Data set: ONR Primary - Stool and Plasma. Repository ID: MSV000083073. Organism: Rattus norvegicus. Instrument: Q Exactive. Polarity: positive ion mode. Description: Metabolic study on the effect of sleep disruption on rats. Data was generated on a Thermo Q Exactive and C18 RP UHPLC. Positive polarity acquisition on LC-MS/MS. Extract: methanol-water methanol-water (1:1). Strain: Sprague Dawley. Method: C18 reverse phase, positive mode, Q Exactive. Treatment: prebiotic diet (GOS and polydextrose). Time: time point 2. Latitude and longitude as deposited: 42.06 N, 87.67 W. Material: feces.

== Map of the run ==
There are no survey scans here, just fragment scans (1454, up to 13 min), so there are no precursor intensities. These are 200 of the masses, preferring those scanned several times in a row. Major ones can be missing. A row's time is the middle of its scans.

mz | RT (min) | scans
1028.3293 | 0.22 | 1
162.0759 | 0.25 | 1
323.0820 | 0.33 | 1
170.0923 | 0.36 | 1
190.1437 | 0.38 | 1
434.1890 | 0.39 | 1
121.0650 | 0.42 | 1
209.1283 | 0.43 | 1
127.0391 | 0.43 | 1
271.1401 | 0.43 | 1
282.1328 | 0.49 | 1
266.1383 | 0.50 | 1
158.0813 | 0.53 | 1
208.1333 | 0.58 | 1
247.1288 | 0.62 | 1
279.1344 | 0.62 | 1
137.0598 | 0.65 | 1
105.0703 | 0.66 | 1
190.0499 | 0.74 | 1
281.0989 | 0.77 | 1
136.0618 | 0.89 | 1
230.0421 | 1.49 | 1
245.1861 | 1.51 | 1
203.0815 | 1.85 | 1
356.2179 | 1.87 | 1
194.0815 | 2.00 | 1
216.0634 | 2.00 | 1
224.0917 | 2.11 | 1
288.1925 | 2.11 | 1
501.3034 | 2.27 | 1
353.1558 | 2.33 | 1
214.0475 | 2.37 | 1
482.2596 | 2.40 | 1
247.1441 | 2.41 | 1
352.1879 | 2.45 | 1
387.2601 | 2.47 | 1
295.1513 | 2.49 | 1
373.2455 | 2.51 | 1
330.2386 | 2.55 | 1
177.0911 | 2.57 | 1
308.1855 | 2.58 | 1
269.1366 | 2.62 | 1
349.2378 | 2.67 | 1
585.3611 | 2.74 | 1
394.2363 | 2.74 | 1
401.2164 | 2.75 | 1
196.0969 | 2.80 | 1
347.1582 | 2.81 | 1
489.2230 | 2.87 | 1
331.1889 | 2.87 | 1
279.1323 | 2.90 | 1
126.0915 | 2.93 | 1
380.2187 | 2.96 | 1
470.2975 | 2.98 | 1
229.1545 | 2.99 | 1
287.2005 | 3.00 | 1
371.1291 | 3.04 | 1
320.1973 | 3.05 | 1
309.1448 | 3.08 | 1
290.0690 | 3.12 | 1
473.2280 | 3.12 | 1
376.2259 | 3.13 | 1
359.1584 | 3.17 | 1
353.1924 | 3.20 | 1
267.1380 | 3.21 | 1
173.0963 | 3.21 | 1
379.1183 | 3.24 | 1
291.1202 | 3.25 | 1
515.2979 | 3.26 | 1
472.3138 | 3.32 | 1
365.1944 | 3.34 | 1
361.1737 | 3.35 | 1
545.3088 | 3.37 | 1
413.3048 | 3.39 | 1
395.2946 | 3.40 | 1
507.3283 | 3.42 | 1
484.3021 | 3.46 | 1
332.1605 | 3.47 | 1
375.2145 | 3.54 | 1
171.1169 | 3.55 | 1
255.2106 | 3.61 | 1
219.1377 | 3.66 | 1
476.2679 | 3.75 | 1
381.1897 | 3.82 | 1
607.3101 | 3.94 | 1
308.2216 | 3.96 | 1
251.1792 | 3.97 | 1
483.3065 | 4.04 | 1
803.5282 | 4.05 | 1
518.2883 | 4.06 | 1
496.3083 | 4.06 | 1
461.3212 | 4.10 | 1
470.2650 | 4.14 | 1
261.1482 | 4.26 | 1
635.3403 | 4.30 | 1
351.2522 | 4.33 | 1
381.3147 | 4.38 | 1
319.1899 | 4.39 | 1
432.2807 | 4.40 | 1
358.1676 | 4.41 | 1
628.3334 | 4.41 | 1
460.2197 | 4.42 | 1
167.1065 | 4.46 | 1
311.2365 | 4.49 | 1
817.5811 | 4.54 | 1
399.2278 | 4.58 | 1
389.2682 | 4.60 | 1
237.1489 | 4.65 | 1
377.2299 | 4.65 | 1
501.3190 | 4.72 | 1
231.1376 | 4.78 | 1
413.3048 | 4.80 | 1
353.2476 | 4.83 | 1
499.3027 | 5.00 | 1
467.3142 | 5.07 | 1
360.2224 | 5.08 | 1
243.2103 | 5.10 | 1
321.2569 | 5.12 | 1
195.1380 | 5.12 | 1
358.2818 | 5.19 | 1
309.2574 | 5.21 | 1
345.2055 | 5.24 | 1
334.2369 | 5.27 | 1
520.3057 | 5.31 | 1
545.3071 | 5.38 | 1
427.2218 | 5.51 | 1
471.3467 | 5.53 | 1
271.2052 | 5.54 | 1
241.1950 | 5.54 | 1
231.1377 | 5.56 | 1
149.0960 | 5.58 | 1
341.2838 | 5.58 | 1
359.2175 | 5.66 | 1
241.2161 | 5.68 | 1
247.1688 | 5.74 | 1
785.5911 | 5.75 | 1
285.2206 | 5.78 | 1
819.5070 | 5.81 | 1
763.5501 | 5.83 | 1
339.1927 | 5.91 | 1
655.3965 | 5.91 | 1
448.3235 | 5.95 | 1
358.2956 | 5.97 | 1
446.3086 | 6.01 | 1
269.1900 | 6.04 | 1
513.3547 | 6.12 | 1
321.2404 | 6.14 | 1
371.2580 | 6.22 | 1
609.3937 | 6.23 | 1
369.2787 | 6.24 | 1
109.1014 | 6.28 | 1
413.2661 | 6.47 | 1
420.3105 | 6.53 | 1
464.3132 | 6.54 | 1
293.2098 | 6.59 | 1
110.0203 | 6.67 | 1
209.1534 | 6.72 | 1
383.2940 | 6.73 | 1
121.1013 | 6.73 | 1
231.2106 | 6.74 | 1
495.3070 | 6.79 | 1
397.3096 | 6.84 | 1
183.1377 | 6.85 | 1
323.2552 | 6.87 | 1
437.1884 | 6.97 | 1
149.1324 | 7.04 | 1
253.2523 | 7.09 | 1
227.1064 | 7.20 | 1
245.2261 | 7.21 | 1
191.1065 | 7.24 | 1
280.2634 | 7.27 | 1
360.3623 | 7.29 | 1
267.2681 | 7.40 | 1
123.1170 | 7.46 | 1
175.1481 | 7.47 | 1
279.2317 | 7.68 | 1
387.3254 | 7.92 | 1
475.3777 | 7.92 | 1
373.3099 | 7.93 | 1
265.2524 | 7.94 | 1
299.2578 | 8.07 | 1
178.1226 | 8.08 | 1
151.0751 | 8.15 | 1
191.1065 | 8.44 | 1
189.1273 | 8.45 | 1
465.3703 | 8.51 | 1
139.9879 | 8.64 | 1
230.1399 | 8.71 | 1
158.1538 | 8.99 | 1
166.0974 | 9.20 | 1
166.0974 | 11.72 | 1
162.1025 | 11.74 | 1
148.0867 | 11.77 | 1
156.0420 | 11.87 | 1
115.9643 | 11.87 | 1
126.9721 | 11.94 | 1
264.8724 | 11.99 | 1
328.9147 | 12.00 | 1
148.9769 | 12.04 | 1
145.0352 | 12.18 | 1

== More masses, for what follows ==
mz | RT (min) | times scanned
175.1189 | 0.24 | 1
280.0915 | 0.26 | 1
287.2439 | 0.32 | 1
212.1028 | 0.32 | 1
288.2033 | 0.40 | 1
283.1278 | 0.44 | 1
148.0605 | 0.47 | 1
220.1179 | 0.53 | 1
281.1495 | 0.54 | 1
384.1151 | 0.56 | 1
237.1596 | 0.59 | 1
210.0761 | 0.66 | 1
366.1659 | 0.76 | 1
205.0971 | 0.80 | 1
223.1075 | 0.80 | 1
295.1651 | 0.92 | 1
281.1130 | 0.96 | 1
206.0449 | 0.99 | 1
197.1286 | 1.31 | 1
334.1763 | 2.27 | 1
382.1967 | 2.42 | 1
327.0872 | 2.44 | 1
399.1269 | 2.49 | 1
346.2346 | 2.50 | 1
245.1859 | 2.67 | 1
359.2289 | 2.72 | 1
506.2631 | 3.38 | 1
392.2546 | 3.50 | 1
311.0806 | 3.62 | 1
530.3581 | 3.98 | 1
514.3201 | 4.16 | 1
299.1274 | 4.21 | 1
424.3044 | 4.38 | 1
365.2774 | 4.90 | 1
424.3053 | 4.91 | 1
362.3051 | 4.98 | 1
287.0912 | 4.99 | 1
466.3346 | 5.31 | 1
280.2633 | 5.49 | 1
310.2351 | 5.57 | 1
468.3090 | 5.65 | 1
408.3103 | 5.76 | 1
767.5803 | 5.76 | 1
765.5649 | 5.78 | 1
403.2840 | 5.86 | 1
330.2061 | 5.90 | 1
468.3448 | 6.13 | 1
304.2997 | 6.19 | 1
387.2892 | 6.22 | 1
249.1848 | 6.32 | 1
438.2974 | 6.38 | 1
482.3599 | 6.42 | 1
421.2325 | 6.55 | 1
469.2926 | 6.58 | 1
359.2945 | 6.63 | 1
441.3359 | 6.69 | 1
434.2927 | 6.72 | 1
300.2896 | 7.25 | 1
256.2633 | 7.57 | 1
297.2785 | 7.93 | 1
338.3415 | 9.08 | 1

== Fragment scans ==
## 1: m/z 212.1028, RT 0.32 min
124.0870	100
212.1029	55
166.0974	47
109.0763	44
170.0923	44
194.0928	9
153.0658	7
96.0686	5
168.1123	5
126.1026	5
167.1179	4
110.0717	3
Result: Level 3: C9H13N3O3 | [M+H]+ | N-Acetyl-3-methylhistidine or isomer | Cn1cncc1CC(NC(C)=O)C(=O)O.
Fragment ions:
109.0763 = C6H9N2+
124.0870 = C6H10N3+ (loss of C3H4O3)
126.1026 = C6H12N3+ (loss of C3H2O3)
153.0658 = C7H9N2O2+ (loss of C2H5NO)
166.0974 = C8H12N3O+ (loss of CH2O2)
170.0923 = C7H12N3O2+ (loss of C2H2O)
194.0928 = C9H12N3O2+ (loss of H2O)
212.1029 = precursor

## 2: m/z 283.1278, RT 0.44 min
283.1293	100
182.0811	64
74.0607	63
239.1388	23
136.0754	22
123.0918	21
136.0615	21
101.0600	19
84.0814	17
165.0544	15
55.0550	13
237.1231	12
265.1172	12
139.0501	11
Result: Likely Thr-Tyr, CC(O)C(N)C(=O)NC(Cc1ccc(O)cc1)C(=O)O or a close isomer (C13H18N2O5, [M+H]+).
Fragment ions:
55.0550 = C4H7+
74.0607 = C3H8NO+
84.0814 = C5H10N+
101.0600 = C5H9O2+
123.0918 = C7H11N2+
136.0615 = C4H10NO4+
136.0754 = C8H10NO+
139.0501 = C6H7N2O2+
165.0544 = C9H9O3+
182.0811 = C9H12NO3+
237.1231 = C12H17N2O3+ (loss of CH2O2)
239.1388 = C12H19N2O3+ (loss of CO2)
283.1293 = precursor

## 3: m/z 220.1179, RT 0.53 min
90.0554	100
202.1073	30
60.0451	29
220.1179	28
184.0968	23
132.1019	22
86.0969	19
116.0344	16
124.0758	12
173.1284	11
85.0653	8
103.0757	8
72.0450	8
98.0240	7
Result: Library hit: pantothenic acid; C9H17NO5; [M+H]+; CC(C)(CO)C(O)C(=O)NCCC(=O)O.
Fragment ions:
72.0450 = C3H6NO+
85.0653 = C5H9O+
86.0969 = C5H12N+
90.0554 = C3H8NO2+
98.0240 = C4H4NO2+
103.0757 = C5H11O2+ (*C(O)C(C)(C)CO)
116.0344 = C4H6NO3+ (*C(=O)NCCC(=O)O)
124.0758 = C7H10NO+
184.0968 = C9H14NO3+ (loss of 2 H2O)
202.1073 = C9H16NO4+ (loss of H2O)
220.1179 = precursor

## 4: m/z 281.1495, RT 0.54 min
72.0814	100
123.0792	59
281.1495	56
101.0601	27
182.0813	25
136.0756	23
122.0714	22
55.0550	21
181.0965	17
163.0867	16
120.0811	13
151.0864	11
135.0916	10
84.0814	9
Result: Tentatively Val-Tyr, CC(C)C(N)C(=O)NC(Cc1ccc(O)cc1)C(=O)O or a related isomer (C14H20N2O4, [M+H]+).
Fragment ions:
55.0550 = C4H7+
72.0814 = C4H10N+
84.0814 = C5H10N+
101.0601 = C5H9O2+
120.0811 = C8H10N+
135.0916 = C8H11N2+
136.0756 = C8H10NO+
151.0864 = C8H11N2O+
163.0867 = C9H11N2O+
181.0965 = C9H13N2O2+
182.0813 = C9H12NO3+ (loss of C5H9NO)
281.1495 = precursor

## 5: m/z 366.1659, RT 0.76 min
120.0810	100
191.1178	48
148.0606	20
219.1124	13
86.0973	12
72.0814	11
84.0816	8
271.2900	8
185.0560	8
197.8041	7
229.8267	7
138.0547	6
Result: Tentatively Ala-Phe-Glu, CC(N)C(=O)NC(Cc1ccccc1)C(=O)NC(CCC(=O)O)C(=O)O or a related isomer (C17H23N3O6, [M+H]+).
Fragment ions:
72.0814 = C4H10N+
84.0816 = C5H10N+
86.0973 = C5H12N+
120.0810 = C8H10N+
138.0547 = C7H8NO2+
148.0606 = C5H10NO4+
185.0560 = C7H9N2O4+
191.1178 = C11H15N2O+
219.1124 = C12H15N2O2+
Structure candidates for C17H23N3O6 [M+H]+, most likely first:
9% Ala-Phe-Glu, CC(N)C(=O)NC(Cc1ccccc1)C(=O)NC(CCC(=O)O)C(=O)O
8% Phe-Ala-Glu, CC(NC(=O)C(N)Cc1ccccc1)C(=O)NC(CCC(=O)O)C(=O)O
83% none of these

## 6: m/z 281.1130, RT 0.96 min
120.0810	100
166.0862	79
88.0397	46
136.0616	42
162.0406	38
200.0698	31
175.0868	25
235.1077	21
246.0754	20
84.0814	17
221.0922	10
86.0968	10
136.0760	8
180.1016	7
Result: [M+H]+ of C13H16N2O5. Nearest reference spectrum Asp-Phe, C(Cc1ccccc1)(N=C(O)C(N)CC(=O)O)C(=O)O; the fit is partial, so an isomer is as likely.
Fragment ions:
88.0397 = C3H6NO2+
120.0810 = C8H10N+
166.0862 = C9H12NO2+
175.0868 = C10H11N2O+
221.0922 = C11H13N2O3+ (loss of C2H4O2)
235.1077 = C12H15N2O3+ (loss of CH2O2)

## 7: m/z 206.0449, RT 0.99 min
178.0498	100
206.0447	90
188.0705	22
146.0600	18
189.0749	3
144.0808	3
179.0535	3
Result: Likely xanthurenic acid, O=C(O)c1cc(O)c2cccc(O)c2n1 (C10H7NO4, [M+H]+).
Fragment ions:
178.0498 = C9H8NO3+ (loss of CO)
206.0447 = precursor
Structure candidates for C10H7NO4 [M+H]+, most likely first:
75% xanthurenic acid, O=C(O)c1cc(O)c2cccc(O)c2n1
25% none of these

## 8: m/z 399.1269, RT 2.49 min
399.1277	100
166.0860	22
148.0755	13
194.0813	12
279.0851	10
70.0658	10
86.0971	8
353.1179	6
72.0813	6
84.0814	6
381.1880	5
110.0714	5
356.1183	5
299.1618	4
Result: Likely Riboflavin, Cc1cc2nc3c(=O)[nH]c(=O)nc-3n(CC(O)C(O)C(O)CO)c2cc1C (C17H20N4O6, [M+Na]+).
Fragment ions:
70.0658 = C4H8N+
72.0813 = C4H10N+
84.0814 = C5H10N+
86.0971 = C5H12N+
110.0714 = C5H8N3+
148.0755 = C9H10NO+
166.0860 = C9H12NO2+
194.0813 = C10H12NO3+
399.1277 = precursor
Structure candidates for C17H20N4O6 [M+Na]+, most likely first:
81% Riboflavin, Cc1cc2nc3c(=O)[nH]c(=O)nc-3n(CC(O)C(O)C(O)CO)c2cc1C
19% none of these

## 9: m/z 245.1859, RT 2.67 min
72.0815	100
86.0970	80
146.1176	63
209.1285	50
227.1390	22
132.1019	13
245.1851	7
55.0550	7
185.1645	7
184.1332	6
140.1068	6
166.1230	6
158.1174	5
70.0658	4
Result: Tentatively Isoleucylisoleucine, CCC(C)C(N)C(=O)NC(C(=O)O)C(C)CC or a related isomer (C12H24N2O3, [M+H]+).
Fragment ions:
55.0550 = C4H7+
70.0658 = C4H8N+
72.0815 = C4H10N+
86.0970 = C5H12N+
132.1019 = C6H14NO2+
140.1068 = C8H14NO+
146.1176 = C7H16NO2+ (loss of C5H9NO)
158.1174 = C8H16NO2+ (loss of C4H9NO)
166.1230 = C10H16NO+
184.1332 = C10H18NO2+ (loss of C2H7NO)
185.1645 = C10H21N2O+ (loss of C2H4O2)
245.1851 = precursor

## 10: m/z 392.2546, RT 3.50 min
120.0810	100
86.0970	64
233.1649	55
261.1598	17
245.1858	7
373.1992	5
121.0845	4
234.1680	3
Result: Tentatively Phe-Leu-Leu, CC(C)CC(NC(=O)C(CC(C)C)NC(=O)C(N)Cc1ccccc1)C(=O)O or a related isomer (C21H33N3O4, [M+H]+).
Fragment ions:
86.0970 = C5H12N+
120.0810 = C8H10N+
233.1649 = C14H21N2O+
245.1858 = C12H25N2O3+
261.1598 = C15H21N2O2+
Structure candidates for C21H33N3O4 [M+H]+, most likely first:
34% Phe-Leu-Leu, CC(C)CC(NC(=O)C(CC(C)C)NC(=O)C(N)Cc1ccccc1)C(=O)O
14% Phe-Leu-Ile, CCC(C)C(NC(=O)C(CC(C)C)NC(=O)C(N)Cc1ccccc1)C(=O)O
8% Phe-Ile-Leu, CCC(C)C(NC(=O)C(N)Cc1ccccc1)C(=O)NC(CC(C)C)C(=O)O
5% Phe-Ile-Ile, CCC(C)C(NC(=O)C(NC(=O)C(N)Cc1ccccc1)C(C)CC)C(=O)O
39% none of these

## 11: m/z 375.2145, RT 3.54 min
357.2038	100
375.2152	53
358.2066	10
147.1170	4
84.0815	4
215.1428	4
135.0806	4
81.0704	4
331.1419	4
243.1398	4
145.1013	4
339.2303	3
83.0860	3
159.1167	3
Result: Tentatively Prostaglandin E2, CCCCCC(O)C=CC1C(O)CC(=O)C1CC=CCCCC(=O)O or a related isomer (C20H32O5, [M+Na]+).
Fragment ions:
147.1170 = C11H15+
215.1428 = C15H19O+
357.2038 = C20H30NaO4+ (loss of H2O)
375.2152 = precursor
Structure candidates for C20H32O5 [M+Na]+, most likely first:
36% Prostaglandin E2, CCCCCC(O)C=CC1C(O)CC(=O)C1CC=CCCCC(=O)O
27% PGI2, CCCCCC(O)C=CC1C(O)CC2OC(=CCCCC(=O)O)CC21
8% Prostaglandin H2, CCCCCC(O)C=CC1C2CC(OO2)C1CC=CCCCC(=O)O
29% none of these

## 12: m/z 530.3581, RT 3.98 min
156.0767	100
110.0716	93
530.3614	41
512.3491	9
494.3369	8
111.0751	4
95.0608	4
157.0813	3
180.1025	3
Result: Level 2: His-CDCA | C30H47N3O5 | [M+H]+ | CC(CCC(=O)NC(Cc1c[nH]cn1)C(=O)O)C1CCC2C3C(O)CC4CC(O)CCC4(C)C3CCC12C The spectrum does not separate it from His-HDCA (CC(CCC(=O)NC(Cc1c[nH]cn1)C(=O)O)C1CCC2C3CC(O)C4CC(O)CCC4(C)C3CCC12C).
Fragment ions:
95.0608 = C5H7N2+
110.0716 = C5H8N3+
156.0767 = C6H10N3O2+
494.3369 = C30H44N3O3+ (loss of 2 H2O)
512.3491 = C30H46N3O4+ (loss of H2O)
530.3614 = precursor

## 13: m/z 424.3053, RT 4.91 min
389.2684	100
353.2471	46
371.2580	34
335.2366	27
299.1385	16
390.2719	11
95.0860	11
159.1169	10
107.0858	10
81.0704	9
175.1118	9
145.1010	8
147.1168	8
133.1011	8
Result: Likely CC(CCC(=O)O)C1CCC2C3C(=O)C(O)C4CC(O)CCC4(C)C3CCC12C or a close isomer (C24H38O5, [M+NH4]+). Class: Steroids and steroid derivatives.
Fragment ions:
81.0704 = C6H9+
95.0860 = C7H11+
107.0858 = C8H11+
133.1011 = C10H13+
145.1010 = C11H13+
147.1168 = C11H15+
159.1169 = C12H15+
175.1118 = C12H15O+
335.2366 = C24H31O+
353.2471 = C24H33O2+
371.2580 = C24H35O3+ (loss of 2 H2O + NH3)
389.2684 = C24H37O4+ (loss of H2O + NH3)
Structure candidates for C24H38O5 [M+NH4]+, most likely first:
14% CC(CCC(=O)O)C1CCC2C3C(=O)C(O)C4CC(O)CCC4(C)C3CCC12C
86% none of these

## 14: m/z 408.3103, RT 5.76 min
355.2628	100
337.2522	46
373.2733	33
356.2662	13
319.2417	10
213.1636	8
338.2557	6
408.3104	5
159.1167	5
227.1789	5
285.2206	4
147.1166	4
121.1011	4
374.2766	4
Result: Tentatively 7alpha-hydroxy-3-oxo-5beta-cholan-24-oate, CC(CCC(=O)O)C1CCC2C3C(O)CC4CC(=O)CCC4(C)C3CCC12C or a related isomer (C24H38O4, [M+NH4]+).
Fragment ions:
147.1166 = C11H15+
159.1167 = C12H15+
213.1636 = C16H21+
319.2417 = C24H31+
337.2522 = C24H33O+
355.2628 = C24H35O2+ (loss of 2 H2O + NH3)
373.2733 = C24H37O3+ (loss of H2O + NH3)
408.3104 = precursor

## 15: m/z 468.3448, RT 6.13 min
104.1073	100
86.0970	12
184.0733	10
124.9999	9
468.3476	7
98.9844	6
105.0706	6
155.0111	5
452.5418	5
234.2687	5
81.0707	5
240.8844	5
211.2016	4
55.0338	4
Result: A weak lead: LPC O-15:0, C23H50NO6P, [M+H]+.
Fragment ions:
81.0707 = C6H9+
86.0970 = C5H12N+
98.9844 = H4O4P+
104.1073 = C5H14NO+
105.0706 = C8H9+
124.9999 = C2H6O4P+
155.0111 = C3H8O5P+
184.0733 = C5H15NO4P+
468.3476 = precursor

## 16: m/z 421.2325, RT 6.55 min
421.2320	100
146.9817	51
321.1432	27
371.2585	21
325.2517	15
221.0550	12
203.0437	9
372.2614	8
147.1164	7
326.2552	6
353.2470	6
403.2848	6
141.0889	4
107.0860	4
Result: Tentatively Tri(butoxyethyl)phosphate, CCCCOCCOP(=O)(OCCOCCCC)OCCOCCCC or a related isomer (C18H39O7P, [M+Na]+). Class: Organic phosphoric acids and derivatives.
Fragment ions:
107.0860 = C8H11+
141.0889 = C6H14NaO2+
146.9817 = C2H5NaO4P+
147.1164 = C11H15+
221.0550 = C6H15NaO5P+
321.1432 = C12H27NaO6P+
325.2517 = C16H38O4P+ (loss of C2HNaO3)
421.2320 = precursor
Structure candidates for C18H39O7P [M+Na]+, most likely first:
46% Tri(butoxyethyl)phosphate, CCCCOCCOP(=O)(OCCOCCCC)OCCOCCCC
21% tris[2-(2-methylpropoxy)ethyl] phosphate, CC(C)COCCOP(=O)(OCCOCC(C)C)OCCOCC(C)C
4% tris[2-[(2-methylpropan-2-yl)oxy]ethyl] phosphate, CC(C)(C)OCCOP(=O)(OCCOC(C)(C)C)OCCOC(C)(C)C
29% none of these

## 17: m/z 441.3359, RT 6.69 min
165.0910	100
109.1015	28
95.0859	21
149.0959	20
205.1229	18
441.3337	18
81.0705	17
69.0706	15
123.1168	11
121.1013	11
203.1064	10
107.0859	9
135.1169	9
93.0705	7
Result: Tentatively 13'-hydroxy-alpha-tocotrienol, CC(=CCCC(C)=CCCC(C)=CCCC1(C)CCc2c(C)c(O)c(C)c(C)c2O1)CO or a related isomer (C29H44O3, [M+H]+). Class: Prenol lipids.
Fragment ions:
69.0706 = C5H9+
81.0705 = C6H9+
93.0705 = C7H9+
95.0859 = C7H11+
107.0859 = C8H11+
109.1015 = C8H13+
123.1168 = C9H15+
135.1169 = C10H15+
149.0959 = C10H13O+
165.0910 = C10H13O2+
203.1064 = C13H15O2+
205.1229 = C13H17O2+
441.3337 = precursor
Structure candidates for C29H44O3 [M+H]+, most likely first:
34% 13'-hydroxy-alpha-tocotrienol, CC(=CCCC(C)=CCCC(C)=CCCC1(C)CCc2c(C)c(O)c(C)c(C)c2O1)CO
6% Vatiquinone, CC(C)=CCCC(C)=CCCC(C)=CCCC(C)(O)CCC1=C(C)C(=O)C(C)=C(C)C1=O
60% none of these

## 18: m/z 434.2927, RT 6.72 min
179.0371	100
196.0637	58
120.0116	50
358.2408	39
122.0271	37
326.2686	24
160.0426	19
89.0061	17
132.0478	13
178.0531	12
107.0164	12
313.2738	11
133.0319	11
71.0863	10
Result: Tentatively CCCCCCCCCCCCCCCC(=O)NC(CSCC(O)CO)C(=O)O or a related isomer (C22H43NO5S, [M+H]+).
Fragment ions:
71.0863 = C5H11+
89.0061 = C3H5OS+
107.0164 = C3H7O2S+
120.0116 = C3H6NO2S+
122.0271 = C3H8NO2S+
132.0478 = C5H10NOS+
133.0319 = C5H9O2S+
160.0426 = C6H10NO2S+
178.0531 = C6H12NO3S+
179.0371 = C6H11O4S+
196.0637 = C6H14NO4S+
313.2738 = C19H37O3+
326.2686 = C19H36NO3+
358.2408 = C19H36NO3S+ (loss of C3H8O2)

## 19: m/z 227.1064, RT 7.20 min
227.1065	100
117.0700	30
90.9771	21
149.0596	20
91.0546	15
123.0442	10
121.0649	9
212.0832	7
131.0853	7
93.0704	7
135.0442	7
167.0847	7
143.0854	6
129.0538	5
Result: Tentatively Pinosylvin methyl ether, COc1cc(O)cc(C=Cc2ccccc2)c1 (C15H14O2, [M+H]+).
Fragment ions:
91.0546 = C7H7+
93.0704 = C7H9+
117.0700 = C9H9+
121.0649 = C8H9O+
123.0442 = C7H7O2+
131.0853 = C10H11+ (loss of C5H4O2)
135.0442 = C8H7O2+ (loss of C7H8)
143.0854 = C11H11+ (loss of C4H4O2)
149.0596 = C9H9O2+ (loss of C6H6)
212.0832 = C14H12O2+•
227.1065 = precursor
Structure candidates for C15H14O2 [M+H]+, most likely first:
58% Pinosylvin methyl ether, COc1cc(O)cc(C=Cc2ccccc2)c1
4% C=C1C(OC)=CC(=O)C1C=Cc1ccccc1
3% 5-methoxy-2-[(E)-2-phenylethenyl]phenol, COc1ccc(C=Cc2ccccc2)c(O)c1
35% none of these

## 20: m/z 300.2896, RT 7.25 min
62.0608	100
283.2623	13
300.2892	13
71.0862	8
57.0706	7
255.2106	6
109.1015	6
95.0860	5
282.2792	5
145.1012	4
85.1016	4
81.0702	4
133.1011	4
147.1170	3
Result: Likely Palmitoylethanolamide, CCCCCCCCCCCCCCCC(=O)NCCO or a close isomer (C18H37NO2, [M+H]+).
Fragment ions:
57.0706 = C4H9+
62.0608 = C2H8NO+
71.0862 = C5H11+
81.0702 = C6H9+
85.1016 = C6H13+
95.0860 = C7H11+
109.1015 = C8H13+
282.2792 = C18H36NO+ (loss of H2O)
300.2892 = precursor

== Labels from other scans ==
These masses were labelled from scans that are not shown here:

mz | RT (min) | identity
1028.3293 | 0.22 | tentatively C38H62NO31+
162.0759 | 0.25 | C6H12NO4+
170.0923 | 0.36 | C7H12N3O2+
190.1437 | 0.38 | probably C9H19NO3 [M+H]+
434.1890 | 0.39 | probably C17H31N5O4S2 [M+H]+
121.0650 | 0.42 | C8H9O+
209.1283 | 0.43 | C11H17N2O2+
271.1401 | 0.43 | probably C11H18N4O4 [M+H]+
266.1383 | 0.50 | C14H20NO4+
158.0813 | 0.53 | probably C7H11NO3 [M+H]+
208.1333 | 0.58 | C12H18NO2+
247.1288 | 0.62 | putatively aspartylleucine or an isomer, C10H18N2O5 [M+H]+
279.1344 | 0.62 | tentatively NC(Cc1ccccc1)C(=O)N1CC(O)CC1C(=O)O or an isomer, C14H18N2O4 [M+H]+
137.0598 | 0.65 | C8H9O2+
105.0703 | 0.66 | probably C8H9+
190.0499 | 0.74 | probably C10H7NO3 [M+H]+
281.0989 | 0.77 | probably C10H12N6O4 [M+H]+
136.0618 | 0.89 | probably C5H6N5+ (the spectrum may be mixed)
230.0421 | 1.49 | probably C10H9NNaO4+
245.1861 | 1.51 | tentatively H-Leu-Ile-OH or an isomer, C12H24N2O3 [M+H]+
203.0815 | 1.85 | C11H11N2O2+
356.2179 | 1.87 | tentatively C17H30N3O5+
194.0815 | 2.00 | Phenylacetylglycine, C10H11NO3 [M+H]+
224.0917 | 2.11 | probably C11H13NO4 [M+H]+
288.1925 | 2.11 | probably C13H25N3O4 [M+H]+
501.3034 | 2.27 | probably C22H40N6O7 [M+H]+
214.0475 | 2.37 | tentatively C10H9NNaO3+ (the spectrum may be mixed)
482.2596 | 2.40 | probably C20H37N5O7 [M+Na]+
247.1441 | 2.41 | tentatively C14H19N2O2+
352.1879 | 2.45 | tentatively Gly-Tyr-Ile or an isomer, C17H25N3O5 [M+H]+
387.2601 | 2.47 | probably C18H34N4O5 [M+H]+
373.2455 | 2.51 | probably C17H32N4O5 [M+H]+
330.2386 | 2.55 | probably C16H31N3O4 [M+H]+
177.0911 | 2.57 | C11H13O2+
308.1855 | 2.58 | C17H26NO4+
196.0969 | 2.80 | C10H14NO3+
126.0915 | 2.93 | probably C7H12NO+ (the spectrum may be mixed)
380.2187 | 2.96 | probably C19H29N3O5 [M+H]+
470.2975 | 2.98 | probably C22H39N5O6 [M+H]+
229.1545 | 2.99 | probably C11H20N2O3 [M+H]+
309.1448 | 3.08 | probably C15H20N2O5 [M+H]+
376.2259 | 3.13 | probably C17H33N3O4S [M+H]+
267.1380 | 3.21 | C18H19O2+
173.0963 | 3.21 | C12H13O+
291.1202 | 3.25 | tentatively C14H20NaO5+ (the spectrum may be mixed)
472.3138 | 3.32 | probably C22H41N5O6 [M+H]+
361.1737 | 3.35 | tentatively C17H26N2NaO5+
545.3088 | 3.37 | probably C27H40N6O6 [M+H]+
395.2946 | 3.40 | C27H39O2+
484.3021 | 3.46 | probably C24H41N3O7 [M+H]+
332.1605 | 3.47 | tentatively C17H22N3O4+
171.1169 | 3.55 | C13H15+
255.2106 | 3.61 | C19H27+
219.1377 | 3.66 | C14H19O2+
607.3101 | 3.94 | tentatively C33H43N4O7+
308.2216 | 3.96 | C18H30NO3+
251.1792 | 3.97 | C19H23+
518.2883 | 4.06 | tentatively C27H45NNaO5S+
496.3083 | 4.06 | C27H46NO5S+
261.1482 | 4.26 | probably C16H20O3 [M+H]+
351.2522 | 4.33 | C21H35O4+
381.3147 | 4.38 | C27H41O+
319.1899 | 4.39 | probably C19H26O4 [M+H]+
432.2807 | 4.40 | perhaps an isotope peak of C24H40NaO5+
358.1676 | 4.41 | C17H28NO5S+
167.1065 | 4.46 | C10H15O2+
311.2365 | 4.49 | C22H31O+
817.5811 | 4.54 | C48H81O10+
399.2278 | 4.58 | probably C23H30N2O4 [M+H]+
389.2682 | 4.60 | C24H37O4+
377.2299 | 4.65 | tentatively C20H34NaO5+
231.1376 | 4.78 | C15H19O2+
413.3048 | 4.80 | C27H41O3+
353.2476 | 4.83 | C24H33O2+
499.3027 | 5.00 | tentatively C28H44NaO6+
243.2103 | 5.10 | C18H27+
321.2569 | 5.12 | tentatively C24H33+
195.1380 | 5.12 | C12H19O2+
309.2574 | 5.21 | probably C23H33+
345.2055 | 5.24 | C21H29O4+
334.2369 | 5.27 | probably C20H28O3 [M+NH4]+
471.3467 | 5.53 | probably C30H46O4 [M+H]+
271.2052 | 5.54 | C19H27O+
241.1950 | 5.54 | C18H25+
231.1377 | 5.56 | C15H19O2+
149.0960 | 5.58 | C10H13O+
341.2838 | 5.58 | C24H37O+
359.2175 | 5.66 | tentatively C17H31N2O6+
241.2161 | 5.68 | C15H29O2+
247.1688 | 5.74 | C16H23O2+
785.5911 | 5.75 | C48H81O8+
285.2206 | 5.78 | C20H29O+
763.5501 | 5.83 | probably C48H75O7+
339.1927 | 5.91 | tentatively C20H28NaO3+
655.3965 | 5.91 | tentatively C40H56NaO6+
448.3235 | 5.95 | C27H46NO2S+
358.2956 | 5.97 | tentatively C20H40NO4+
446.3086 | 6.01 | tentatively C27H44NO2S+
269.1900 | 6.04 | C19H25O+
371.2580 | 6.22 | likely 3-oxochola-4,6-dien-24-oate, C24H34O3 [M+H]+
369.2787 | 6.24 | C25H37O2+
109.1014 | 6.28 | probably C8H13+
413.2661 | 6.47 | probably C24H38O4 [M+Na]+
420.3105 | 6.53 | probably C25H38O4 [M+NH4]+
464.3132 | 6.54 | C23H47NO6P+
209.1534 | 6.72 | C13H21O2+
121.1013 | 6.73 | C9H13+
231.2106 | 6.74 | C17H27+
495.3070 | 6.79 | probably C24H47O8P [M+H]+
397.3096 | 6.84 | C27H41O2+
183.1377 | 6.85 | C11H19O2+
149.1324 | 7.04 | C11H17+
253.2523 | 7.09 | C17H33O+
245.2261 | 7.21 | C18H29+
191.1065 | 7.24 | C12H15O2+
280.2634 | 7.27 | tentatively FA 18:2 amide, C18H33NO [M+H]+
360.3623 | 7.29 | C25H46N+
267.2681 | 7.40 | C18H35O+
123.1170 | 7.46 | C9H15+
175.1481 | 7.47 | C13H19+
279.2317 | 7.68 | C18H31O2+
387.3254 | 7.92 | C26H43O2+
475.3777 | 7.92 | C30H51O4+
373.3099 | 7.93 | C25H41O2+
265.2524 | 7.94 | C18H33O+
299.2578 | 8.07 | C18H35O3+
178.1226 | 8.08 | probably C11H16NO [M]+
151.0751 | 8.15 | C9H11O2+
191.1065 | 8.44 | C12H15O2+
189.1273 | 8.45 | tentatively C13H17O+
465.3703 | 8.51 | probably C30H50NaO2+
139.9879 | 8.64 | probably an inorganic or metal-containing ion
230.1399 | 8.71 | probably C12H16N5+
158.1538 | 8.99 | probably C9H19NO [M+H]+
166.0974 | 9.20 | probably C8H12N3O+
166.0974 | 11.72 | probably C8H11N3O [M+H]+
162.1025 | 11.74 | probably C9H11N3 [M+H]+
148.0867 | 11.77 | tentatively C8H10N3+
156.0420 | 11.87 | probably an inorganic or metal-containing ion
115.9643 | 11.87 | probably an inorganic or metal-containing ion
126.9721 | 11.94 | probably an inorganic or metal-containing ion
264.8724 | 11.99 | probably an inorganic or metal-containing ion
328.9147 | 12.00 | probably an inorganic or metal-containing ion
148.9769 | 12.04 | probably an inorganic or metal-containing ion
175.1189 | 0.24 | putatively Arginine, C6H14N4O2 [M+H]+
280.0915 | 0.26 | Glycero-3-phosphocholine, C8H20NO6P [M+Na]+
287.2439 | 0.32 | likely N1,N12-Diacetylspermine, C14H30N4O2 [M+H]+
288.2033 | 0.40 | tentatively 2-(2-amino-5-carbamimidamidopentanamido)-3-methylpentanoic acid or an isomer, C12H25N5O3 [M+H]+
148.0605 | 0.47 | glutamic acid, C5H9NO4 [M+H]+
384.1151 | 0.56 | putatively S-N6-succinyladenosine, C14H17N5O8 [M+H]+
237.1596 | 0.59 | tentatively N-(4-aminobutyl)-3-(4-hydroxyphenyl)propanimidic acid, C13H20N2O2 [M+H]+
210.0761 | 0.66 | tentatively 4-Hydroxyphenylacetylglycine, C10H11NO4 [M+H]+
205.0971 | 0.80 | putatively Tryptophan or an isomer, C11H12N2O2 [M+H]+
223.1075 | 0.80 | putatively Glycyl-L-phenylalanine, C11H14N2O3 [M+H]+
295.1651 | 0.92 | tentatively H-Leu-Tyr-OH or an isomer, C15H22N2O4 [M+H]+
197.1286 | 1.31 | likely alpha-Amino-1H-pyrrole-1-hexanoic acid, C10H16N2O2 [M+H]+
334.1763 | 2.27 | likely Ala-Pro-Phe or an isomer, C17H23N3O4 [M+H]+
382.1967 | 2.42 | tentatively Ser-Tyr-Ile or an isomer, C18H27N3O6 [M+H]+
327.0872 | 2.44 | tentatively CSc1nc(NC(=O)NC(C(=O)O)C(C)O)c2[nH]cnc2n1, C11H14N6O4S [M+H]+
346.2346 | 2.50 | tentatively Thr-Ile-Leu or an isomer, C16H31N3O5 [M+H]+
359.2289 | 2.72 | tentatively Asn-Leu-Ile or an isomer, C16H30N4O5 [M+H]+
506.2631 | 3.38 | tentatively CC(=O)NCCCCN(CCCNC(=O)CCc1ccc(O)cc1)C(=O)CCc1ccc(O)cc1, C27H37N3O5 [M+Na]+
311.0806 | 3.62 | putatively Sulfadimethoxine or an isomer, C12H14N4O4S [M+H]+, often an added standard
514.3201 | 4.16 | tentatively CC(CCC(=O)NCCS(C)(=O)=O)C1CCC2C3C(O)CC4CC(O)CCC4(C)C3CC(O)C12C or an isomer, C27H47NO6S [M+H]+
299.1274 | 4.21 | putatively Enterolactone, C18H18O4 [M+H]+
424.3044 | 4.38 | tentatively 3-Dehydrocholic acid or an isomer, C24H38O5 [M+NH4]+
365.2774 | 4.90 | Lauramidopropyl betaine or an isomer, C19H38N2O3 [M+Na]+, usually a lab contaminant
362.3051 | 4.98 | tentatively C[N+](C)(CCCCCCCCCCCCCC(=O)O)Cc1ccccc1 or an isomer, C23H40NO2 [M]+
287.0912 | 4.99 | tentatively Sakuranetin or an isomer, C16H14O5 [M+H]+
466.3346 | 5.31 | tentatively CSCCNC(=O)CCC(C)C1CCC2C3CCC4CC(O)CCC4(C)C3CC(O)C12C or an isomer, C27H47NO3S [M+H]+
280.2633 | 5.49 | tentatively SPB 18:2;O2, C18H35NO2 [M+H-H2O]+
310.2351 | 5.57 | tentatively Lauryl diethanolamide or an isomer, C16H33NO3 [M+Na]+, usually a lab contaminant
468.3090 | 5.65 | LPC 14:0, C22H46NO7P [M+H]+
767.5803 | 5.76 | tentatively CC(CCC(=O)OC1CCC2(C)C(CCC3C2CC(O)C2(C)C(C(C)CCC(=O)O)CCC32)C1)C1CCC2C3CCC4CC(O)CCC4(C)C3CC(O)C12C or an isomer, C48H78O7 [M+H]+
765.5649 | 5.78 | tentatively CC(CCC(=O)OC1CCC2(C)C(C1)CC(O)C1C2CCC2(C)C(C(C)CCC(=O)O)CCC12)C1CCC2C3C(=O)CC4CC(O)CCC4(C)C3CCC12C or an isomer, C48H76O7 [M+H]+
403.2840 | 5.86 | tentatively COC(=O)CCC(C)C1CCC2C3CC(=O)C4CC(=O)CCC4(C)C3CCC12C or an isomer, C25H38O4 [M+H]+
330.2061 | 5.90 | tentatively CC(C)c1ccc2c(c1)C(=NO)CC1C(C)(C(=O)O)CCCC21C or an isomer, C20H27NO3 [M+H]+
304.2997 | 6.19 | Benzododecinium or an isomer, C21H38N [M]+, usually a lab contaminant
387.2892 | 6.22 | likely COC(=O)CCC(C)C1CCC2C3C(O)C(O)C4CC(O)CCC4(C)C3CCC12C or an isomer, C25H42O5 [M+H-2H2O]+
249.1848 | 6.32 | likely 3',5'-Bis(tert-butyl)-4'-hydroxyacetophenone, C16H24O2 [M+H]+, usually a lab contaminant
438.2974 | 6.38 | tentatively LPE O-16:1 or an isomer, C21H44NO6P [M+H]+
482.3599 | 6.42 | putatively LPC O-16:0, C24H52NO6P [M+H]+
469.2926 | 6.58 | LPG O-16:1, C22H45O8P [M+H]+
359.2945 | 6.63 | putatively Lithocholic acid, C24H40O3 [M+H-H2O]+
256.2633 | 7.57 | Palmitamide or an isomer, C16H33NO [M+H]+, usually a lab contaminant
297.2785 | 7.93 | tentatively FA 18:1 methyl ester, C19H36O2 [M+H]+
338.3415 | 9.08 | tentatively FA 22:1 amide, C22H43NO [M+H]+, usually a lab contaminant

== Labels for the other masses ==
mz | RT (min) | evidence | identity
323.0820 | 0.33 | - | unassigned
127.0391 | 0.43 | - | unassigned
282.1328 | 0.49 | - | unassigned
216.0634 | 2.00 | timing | probably [M+Na]+ of the molecule that gives 194.0815 (Phenylacetylglycine)
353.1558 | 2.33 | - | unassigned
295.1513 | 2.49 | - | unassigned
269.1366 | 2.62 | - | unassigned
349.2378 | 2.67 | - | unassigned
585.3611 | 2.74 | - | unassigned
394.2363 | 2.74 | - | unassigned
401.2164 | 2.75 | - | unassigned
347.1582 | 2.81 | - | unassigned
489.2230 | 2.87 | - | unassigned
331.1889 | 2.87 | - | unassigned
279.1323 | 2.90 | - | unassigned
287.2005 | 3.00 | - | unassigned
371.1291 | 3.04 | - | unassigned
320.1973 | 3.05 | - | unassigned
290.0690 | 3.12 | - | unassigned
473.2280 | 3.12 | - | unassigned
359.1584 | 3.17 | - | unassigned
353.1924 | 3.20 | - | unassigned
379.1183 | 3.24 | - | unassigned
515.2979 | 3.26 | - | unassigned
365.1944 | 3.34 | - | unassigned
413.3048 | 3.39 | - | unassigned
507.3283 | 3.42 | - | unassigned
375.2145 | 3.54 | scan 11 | tentatively Prostaglandin E2 or an isomer, C20H32O5 [M+Na]+
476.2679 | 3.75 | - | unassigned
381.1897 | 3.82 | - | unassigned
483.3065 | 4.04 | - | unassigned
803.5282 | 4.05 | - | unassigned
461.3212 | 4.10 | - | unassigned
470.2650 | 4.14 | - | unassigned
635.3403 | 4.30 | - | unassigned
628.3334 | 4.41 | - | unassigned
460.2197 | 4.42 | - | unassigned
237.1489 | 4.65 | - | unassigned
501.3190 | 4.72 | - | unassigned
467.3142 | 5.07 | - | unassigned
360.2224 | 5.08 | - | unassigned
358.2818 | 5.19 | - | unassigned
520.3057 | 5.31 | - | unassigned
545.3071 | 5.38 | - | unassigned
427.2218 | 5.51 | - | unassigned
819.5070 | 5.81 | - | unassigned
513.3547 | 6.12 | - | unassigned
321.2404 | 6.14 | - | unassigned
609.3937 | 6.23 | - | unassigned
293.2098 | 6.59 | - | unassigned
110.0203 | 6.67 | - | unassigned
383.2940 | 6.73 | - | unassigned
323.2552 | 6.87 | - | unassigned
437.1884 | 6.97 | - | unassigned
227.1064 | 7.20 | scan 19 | tentatively Pinosylvin methyl ether, C15H14O2 [M+H]+
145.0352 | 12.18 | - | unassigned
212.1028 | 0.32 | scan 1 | tentatively N-Acetyl-3-methylhistidine or an isomer, C9H13N3O3 [M+H]+
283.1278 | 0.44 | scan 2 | likely Thr-Tyr or an isomer, C13H18N2O5 [M+H]+
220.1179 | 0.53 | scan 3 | putatively pantothenic acid, C9H17NO5 [M+H]+
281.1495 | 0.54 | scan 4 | tentatively Val-Tyr or an isomer, C14H20N2O4 [M+H]+
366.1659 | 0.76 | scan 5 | tentatively Ala-Phe-Glu or an isomer, C17H23N3O6 [M+H]+
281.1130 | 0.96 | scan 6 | tentatively Asp-Phe or an isomer, C13H16N2O5 [M+H]+
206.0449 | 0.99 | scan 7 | likely xanthurenic acid, C10H7NO4 [M+H]+
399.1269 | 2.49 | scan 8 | likely Riboflavin, C17H20N4O6 [M+Na]+
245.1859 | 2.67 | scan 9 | tentatively Isoleucylisoleucine or an isomer, C12H24N2O3 [M+H]+
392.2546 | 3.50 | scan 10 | tentatively Phe-Leu-Leu or an isomer, C21H33N3O4 [M+H]+
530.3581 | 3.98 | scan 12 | putatively His-CDCA or an isomer, C30H47N3O5 [M+H]+
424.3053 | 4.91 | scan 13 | likely CC(CCC(=O)O)C1CCC2C3C(=O)C(O)C4CC(O)CCC4(C)C3CCC12C or an isomer, C24H38O5 [M+NH4]+
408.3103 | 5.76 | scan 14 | tentatively 7alpha-hydroxy-3-oxo-5beta-cholan-24-oate or an isomer, C24H38O4 [M+NH4]+
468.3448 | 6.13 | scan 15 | tentatively LPC O-15:0, C23H50NO6P [M+H]+
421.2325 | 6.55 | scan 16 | tentatively Tri(butoxyethyl)phosphate or an isomer, C18H39O7P [M+Na]+, usually a lab contaminant
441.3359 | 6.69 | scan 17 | tentatively 13'-hydroxy-alpha-tocotrienol or an isomer, C29H44O3 [M+H]+
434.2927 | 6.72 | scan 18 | tentatively CCCCCCCCCCCCCCCC(=O)NC(CSCC(O)CO)C(=O)O or an isomer, C22H43NO5S [M+H]+
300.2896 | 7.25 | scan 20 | likely Palmitoylethanolamide or an isomer, C18H37NO2 [M+H]+

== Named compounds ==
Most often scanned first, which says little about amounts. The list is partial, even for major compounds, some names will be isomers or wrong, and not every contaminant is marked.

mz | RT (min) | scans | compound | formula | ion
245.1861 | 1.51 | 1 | tentatively H-Leu-Ile-OH or an isomer | C12H24N2O3 | [M+H]+
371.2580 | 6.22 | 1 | likely 3-oxochola-4,6-dien-24-oate | C24H34O3 | [M+H]+
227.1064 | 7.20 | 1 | tentatively Pinosylvin methyl ether | C15H14O2 | [M+H]+
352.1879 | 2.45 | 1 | tentatively Gly-Tyr-Ile or an isomer | C17H25N3O5 | [M+H]+
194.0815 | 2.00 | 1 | Phenylacetylglycine | C10H11NO3 | [M+H]+
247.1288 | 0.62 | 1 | putatively aspartylleucine or an isomer | C10H18N2O5 | [M+H]+
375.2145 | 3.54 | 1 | tentatively Prostaglandin E2 or an isomer | C20H32O5 | [M+Na]+
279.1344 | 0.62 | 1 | tentatively NC(Cc1ccccc1)C(=O)N1CC(O)CC1C(=O)O or an isomer | C14H18N2O4 | [M+H]+
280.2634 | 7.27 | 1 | tentatively FA 18:2 amide | C18H33NO | [M+H]+
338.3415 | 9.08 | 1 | tentatively FA 22:1 amide, usually a lab contaminant | C22H43NO | [M+H]+
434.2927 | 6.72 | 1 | tentatively CCCCCCCCCCCCCCCC(=O)NC(CSCC(O)CO)C(=O)O or an isomer | C22H43NO5S | [M+H]+
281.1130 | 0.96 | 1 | tentatively Asp-Phe or an isomer | C13H16N2O5 | [M+H]+
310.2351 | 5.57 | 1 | tentatively Lauryl diethanolamide or an isomer, usually a lab contaminant | C16H33NO3 | [M+Na]+
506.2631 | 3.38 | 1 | tentatively CC(=O)NCCCCN(CCCNC(=O)CCc1ccc(O)cc1)C(=O)CCc1ccc(O)cc1 | C27H37N3O5 | [M+Na]+
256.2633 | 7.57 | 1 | Palmitamide or an isomer, usually a lab contaminant | C16H33NO | [M+H]+
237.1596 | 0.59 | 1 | tentatively N-(4-aminobutyl)-3-(4-hydroxyphenyl)propanimidic acid | C13H20N2O2 | [M+H]+
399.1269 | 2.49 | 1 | likely Riboflavin | C17H20N4O6 | [M+Na]+
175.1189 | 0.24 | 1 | putatively Arginine | C6H14N4O2 | [M+H]+
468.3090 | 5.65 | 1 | LPC 14:0 | C22H46NO7P | [M+H]+
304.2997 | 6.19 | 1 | Benzododecinium or an isomer, usually a lab contaminant | C21H38N | [M]+
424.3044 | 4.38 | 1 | tentatively 3-Dehydrocholic acid or an isomer | C24H38O5 | [M+NH4]+
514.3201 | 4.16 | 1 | tentatively CC(CCC(=O)NCCS(C)(=O)=O)C1CCC2C3C(O)CC4CC(O)CCC4(C)C3CC(O)C12C or an isomer | C27H47NO6S | [M+H]+
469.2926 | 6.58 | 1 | LPG O-16:1 | C22H45O8P | [M+H]+
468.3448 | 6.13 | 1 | tentatively LPC O-15:0 | C23H50NO6P | [M+H]+
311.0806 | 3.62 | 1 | putatively Sulfadimethoxine or an isomer, often an added standard | C12H14N4O4S | [M+H]+
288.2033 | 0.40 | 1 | tentatively 2-(2-amino-5-carbamimidamidopentanamido)-3-methylpentanoic acid or an isomer | C12H25N5O3 | [M+H]+
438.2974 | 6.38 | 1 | tentatively LPE O-16:1 or an isomer | C21H44NO6P | [M+H]+
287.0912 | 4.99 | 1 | tentatively Sakuranetin or an isomer | C16H14O5 | [M+H]+
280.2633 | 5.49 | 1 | tentatively SPB 18:2;O2 | C18H35NO2 | [M+H-H2O]+
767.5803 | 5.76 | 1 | tentatively CC(CCC(=O)OC1CCC2(C)C(CCC3C2CC(O)C2(C)C(C(C)CCC(=O)O)CCC32)C1)C1CCC2C3CCC4CC(O)CCC4(C)C3CC(O)C12C or an isomer | C48H78O7 | [M+H]+
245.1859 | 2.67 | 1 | tentatively Isoleucylisoleucine or an isomer | C12H24N2O3 | [M+H]+
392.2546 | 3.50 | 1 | tentatively Phe-Leu-Leu or an isomer | C21H33N3O4 | [M+H]+
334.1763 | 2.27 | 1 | likely Ala-Pro-Phe or an isomer | C17H23N3O4 | [M+H]+
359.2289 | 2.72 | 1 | tentatively Asn-Leu-Ile or an isomer | C16H30N4O5 | [M+H]+
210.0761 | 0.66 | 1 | tentatively 4-Hydroxyphenylacetylglycine | C10H11NO4 | [M+H]+
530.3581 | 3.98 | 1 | putatively His-CDCA or an isomer | C30H47N3O5 | [M+H]+
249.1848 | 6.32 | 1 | likely 3',5'-Bis(tert-butyl)-4'-hydroxyacetophenone, usually a lab contaminant | C16H24O2 | [M+H]+
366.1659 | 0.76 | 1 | tentatively Ala-Phe-Glu or an isomer | C17H23N3O6 | [M+H]+
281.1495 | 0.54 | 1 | tentatively Val-Tyr or an isomer | C14H20N2O4 | [M+H]+
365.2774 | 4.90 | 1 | Lauramidopropyl betaine or an isomer, usually a lab contaminant | C19H38N2O3 | [M+Na]+
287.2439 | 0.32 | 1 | likely N1,N12-Diacetylspermine | C14H30N4O2 | [M+H]+
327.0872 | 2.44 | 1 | tentatively CSc1nc(NC(=O)NC(C(=O)O)C(C)O)c2[nH]cnc2n1 | C11H14N6O4S | [M+H]+
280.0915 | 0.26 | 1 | Glycero-3-phosphocholine | C8H20NO6P | [M+Na]+
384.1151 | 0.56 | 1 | putatively S-N6-succinyladenosine | C14H17N5O8 | [M+H]+
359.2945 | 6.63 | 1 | putatively Lithocholic acid | C24H40O3 | [M+H-H2O]+
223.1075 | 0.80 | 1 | putatively Glycyl-L-phenylalanine | C11H14N2O3 | [M+H]+
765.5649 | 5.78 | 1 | tentatively CC(CCC(=O)OC1CCC2(C)C(C1)CC(O)C1C2CCC2(C)C(C(C)CCC(=O)O)CCC12)C1CCC2C3C(=O)CC4CC(O)CCC4(C)C3CCC12C or an isomer | C48H76O7 | [M+H]+
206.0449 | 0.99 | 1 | likely xanthurenic acid | C10H7NO4 | [M+H]+
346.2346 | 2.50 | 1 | tentatively Thr-Ile-Leu or an isomer | C16H31N3O5 | [M+H]+
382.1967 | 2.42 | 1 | tentatively Ser-Tyr-Ile or an isomer | C18H27N3O6 | [M+H]+
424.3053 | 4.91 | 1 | likely CC(CCC(=O)O)C1CCC2C3C(=O)C(O)C4CC(O)CCC4(C)C3CCC12C or an isomer | C24H38O5 | [M+NH4]+
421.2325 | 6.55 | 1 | tentatively Tri(butoxyethyl)phosphate or an isomer, usually a lab contaminant | C18H39O7P | [M+Na]+
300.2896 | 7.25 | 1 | likely Palmitoylethanolamide or an isomer | C18H37NO2 | [M+H]+
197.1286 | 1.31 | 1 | likely alpha-Amino-1H-pyrrole-1-hexanoic acid | C10H16N2O2 | [M+H]+
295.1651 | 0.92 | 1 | tentatively H-Leu-Tyr-OH or an isomer | C15H22N2O4 | [M+H]+
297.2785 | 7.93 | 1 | tentatively FA 18:1 methyl ester | C19H36O2 | [M+H]+
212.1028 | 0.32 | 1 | tentatively N-Acetyl-3-methylhistidine or an isomer | C9H13N3O3 | [M+H]+
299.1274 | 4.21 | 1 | putatively Enterolactone | C18H18O4 | [M+H]+
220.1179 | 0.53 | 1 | putatively pantothenic acid | C9H17NO5 | [M+H]+
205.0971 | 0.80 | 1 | putatively Tryptophan or an isomer | C11H12N2O2 | [M+H]+
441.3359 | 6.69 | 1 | tentatively 13'-hydroxy-alpha-tocotrienol or an isomer | C29H44O3 | [M+H]+
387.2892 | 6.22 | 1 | likely COC(=O)CCC(C)C1CCC2C3C(O)C(O)C4CC(O)CCC4(C)C3CCC12C or an isomer | C25H42O5 | [M+H-2H2O]+
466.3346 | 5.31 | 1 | tentatively CSCCNC(=O)CCC(C)C1CCC2C3CCC4CC(O)CCC4(C)C3CC(O)C12C or an isomer | C27H47NO3S | [M+H]+
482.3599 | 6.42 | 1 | putatively LPC O-16:0 | C24H52NO6P | [M+H]+
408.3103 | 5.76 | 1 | tentatively 7alpha-hydroxy-3-oxo-5beta-cholan-24-oate or an isomer | C24H38O4 | [M+NH4]+
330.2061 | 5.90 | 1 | tentatively CC(C)c1ccc2c(c1)C(=NO)CC1C(C)(C(=O)O)CCCC21C or an isomer | C20H27NO3 | [M+H]+
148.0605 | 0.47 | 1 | glutamic acid | C5H9NO4 | [M+H]+
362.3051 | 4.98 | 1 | tentatively C[N+](C)(CCCCCCCCCCCCCC(=O)O)Cc1ccccc1 or an isomer | C23H40NO2 | [M]+
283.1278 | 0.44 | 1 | likely Thr-Tyr or an isomer | C13H18N2O5 | [M+H]+
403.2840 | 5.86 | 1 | tentatively COC(=O)CCC(C)C1CCC2C3CC(=O)C4CC(=O)CCC4(C)C3CCC12C or an isomer | C25H38O4 | [M+H]+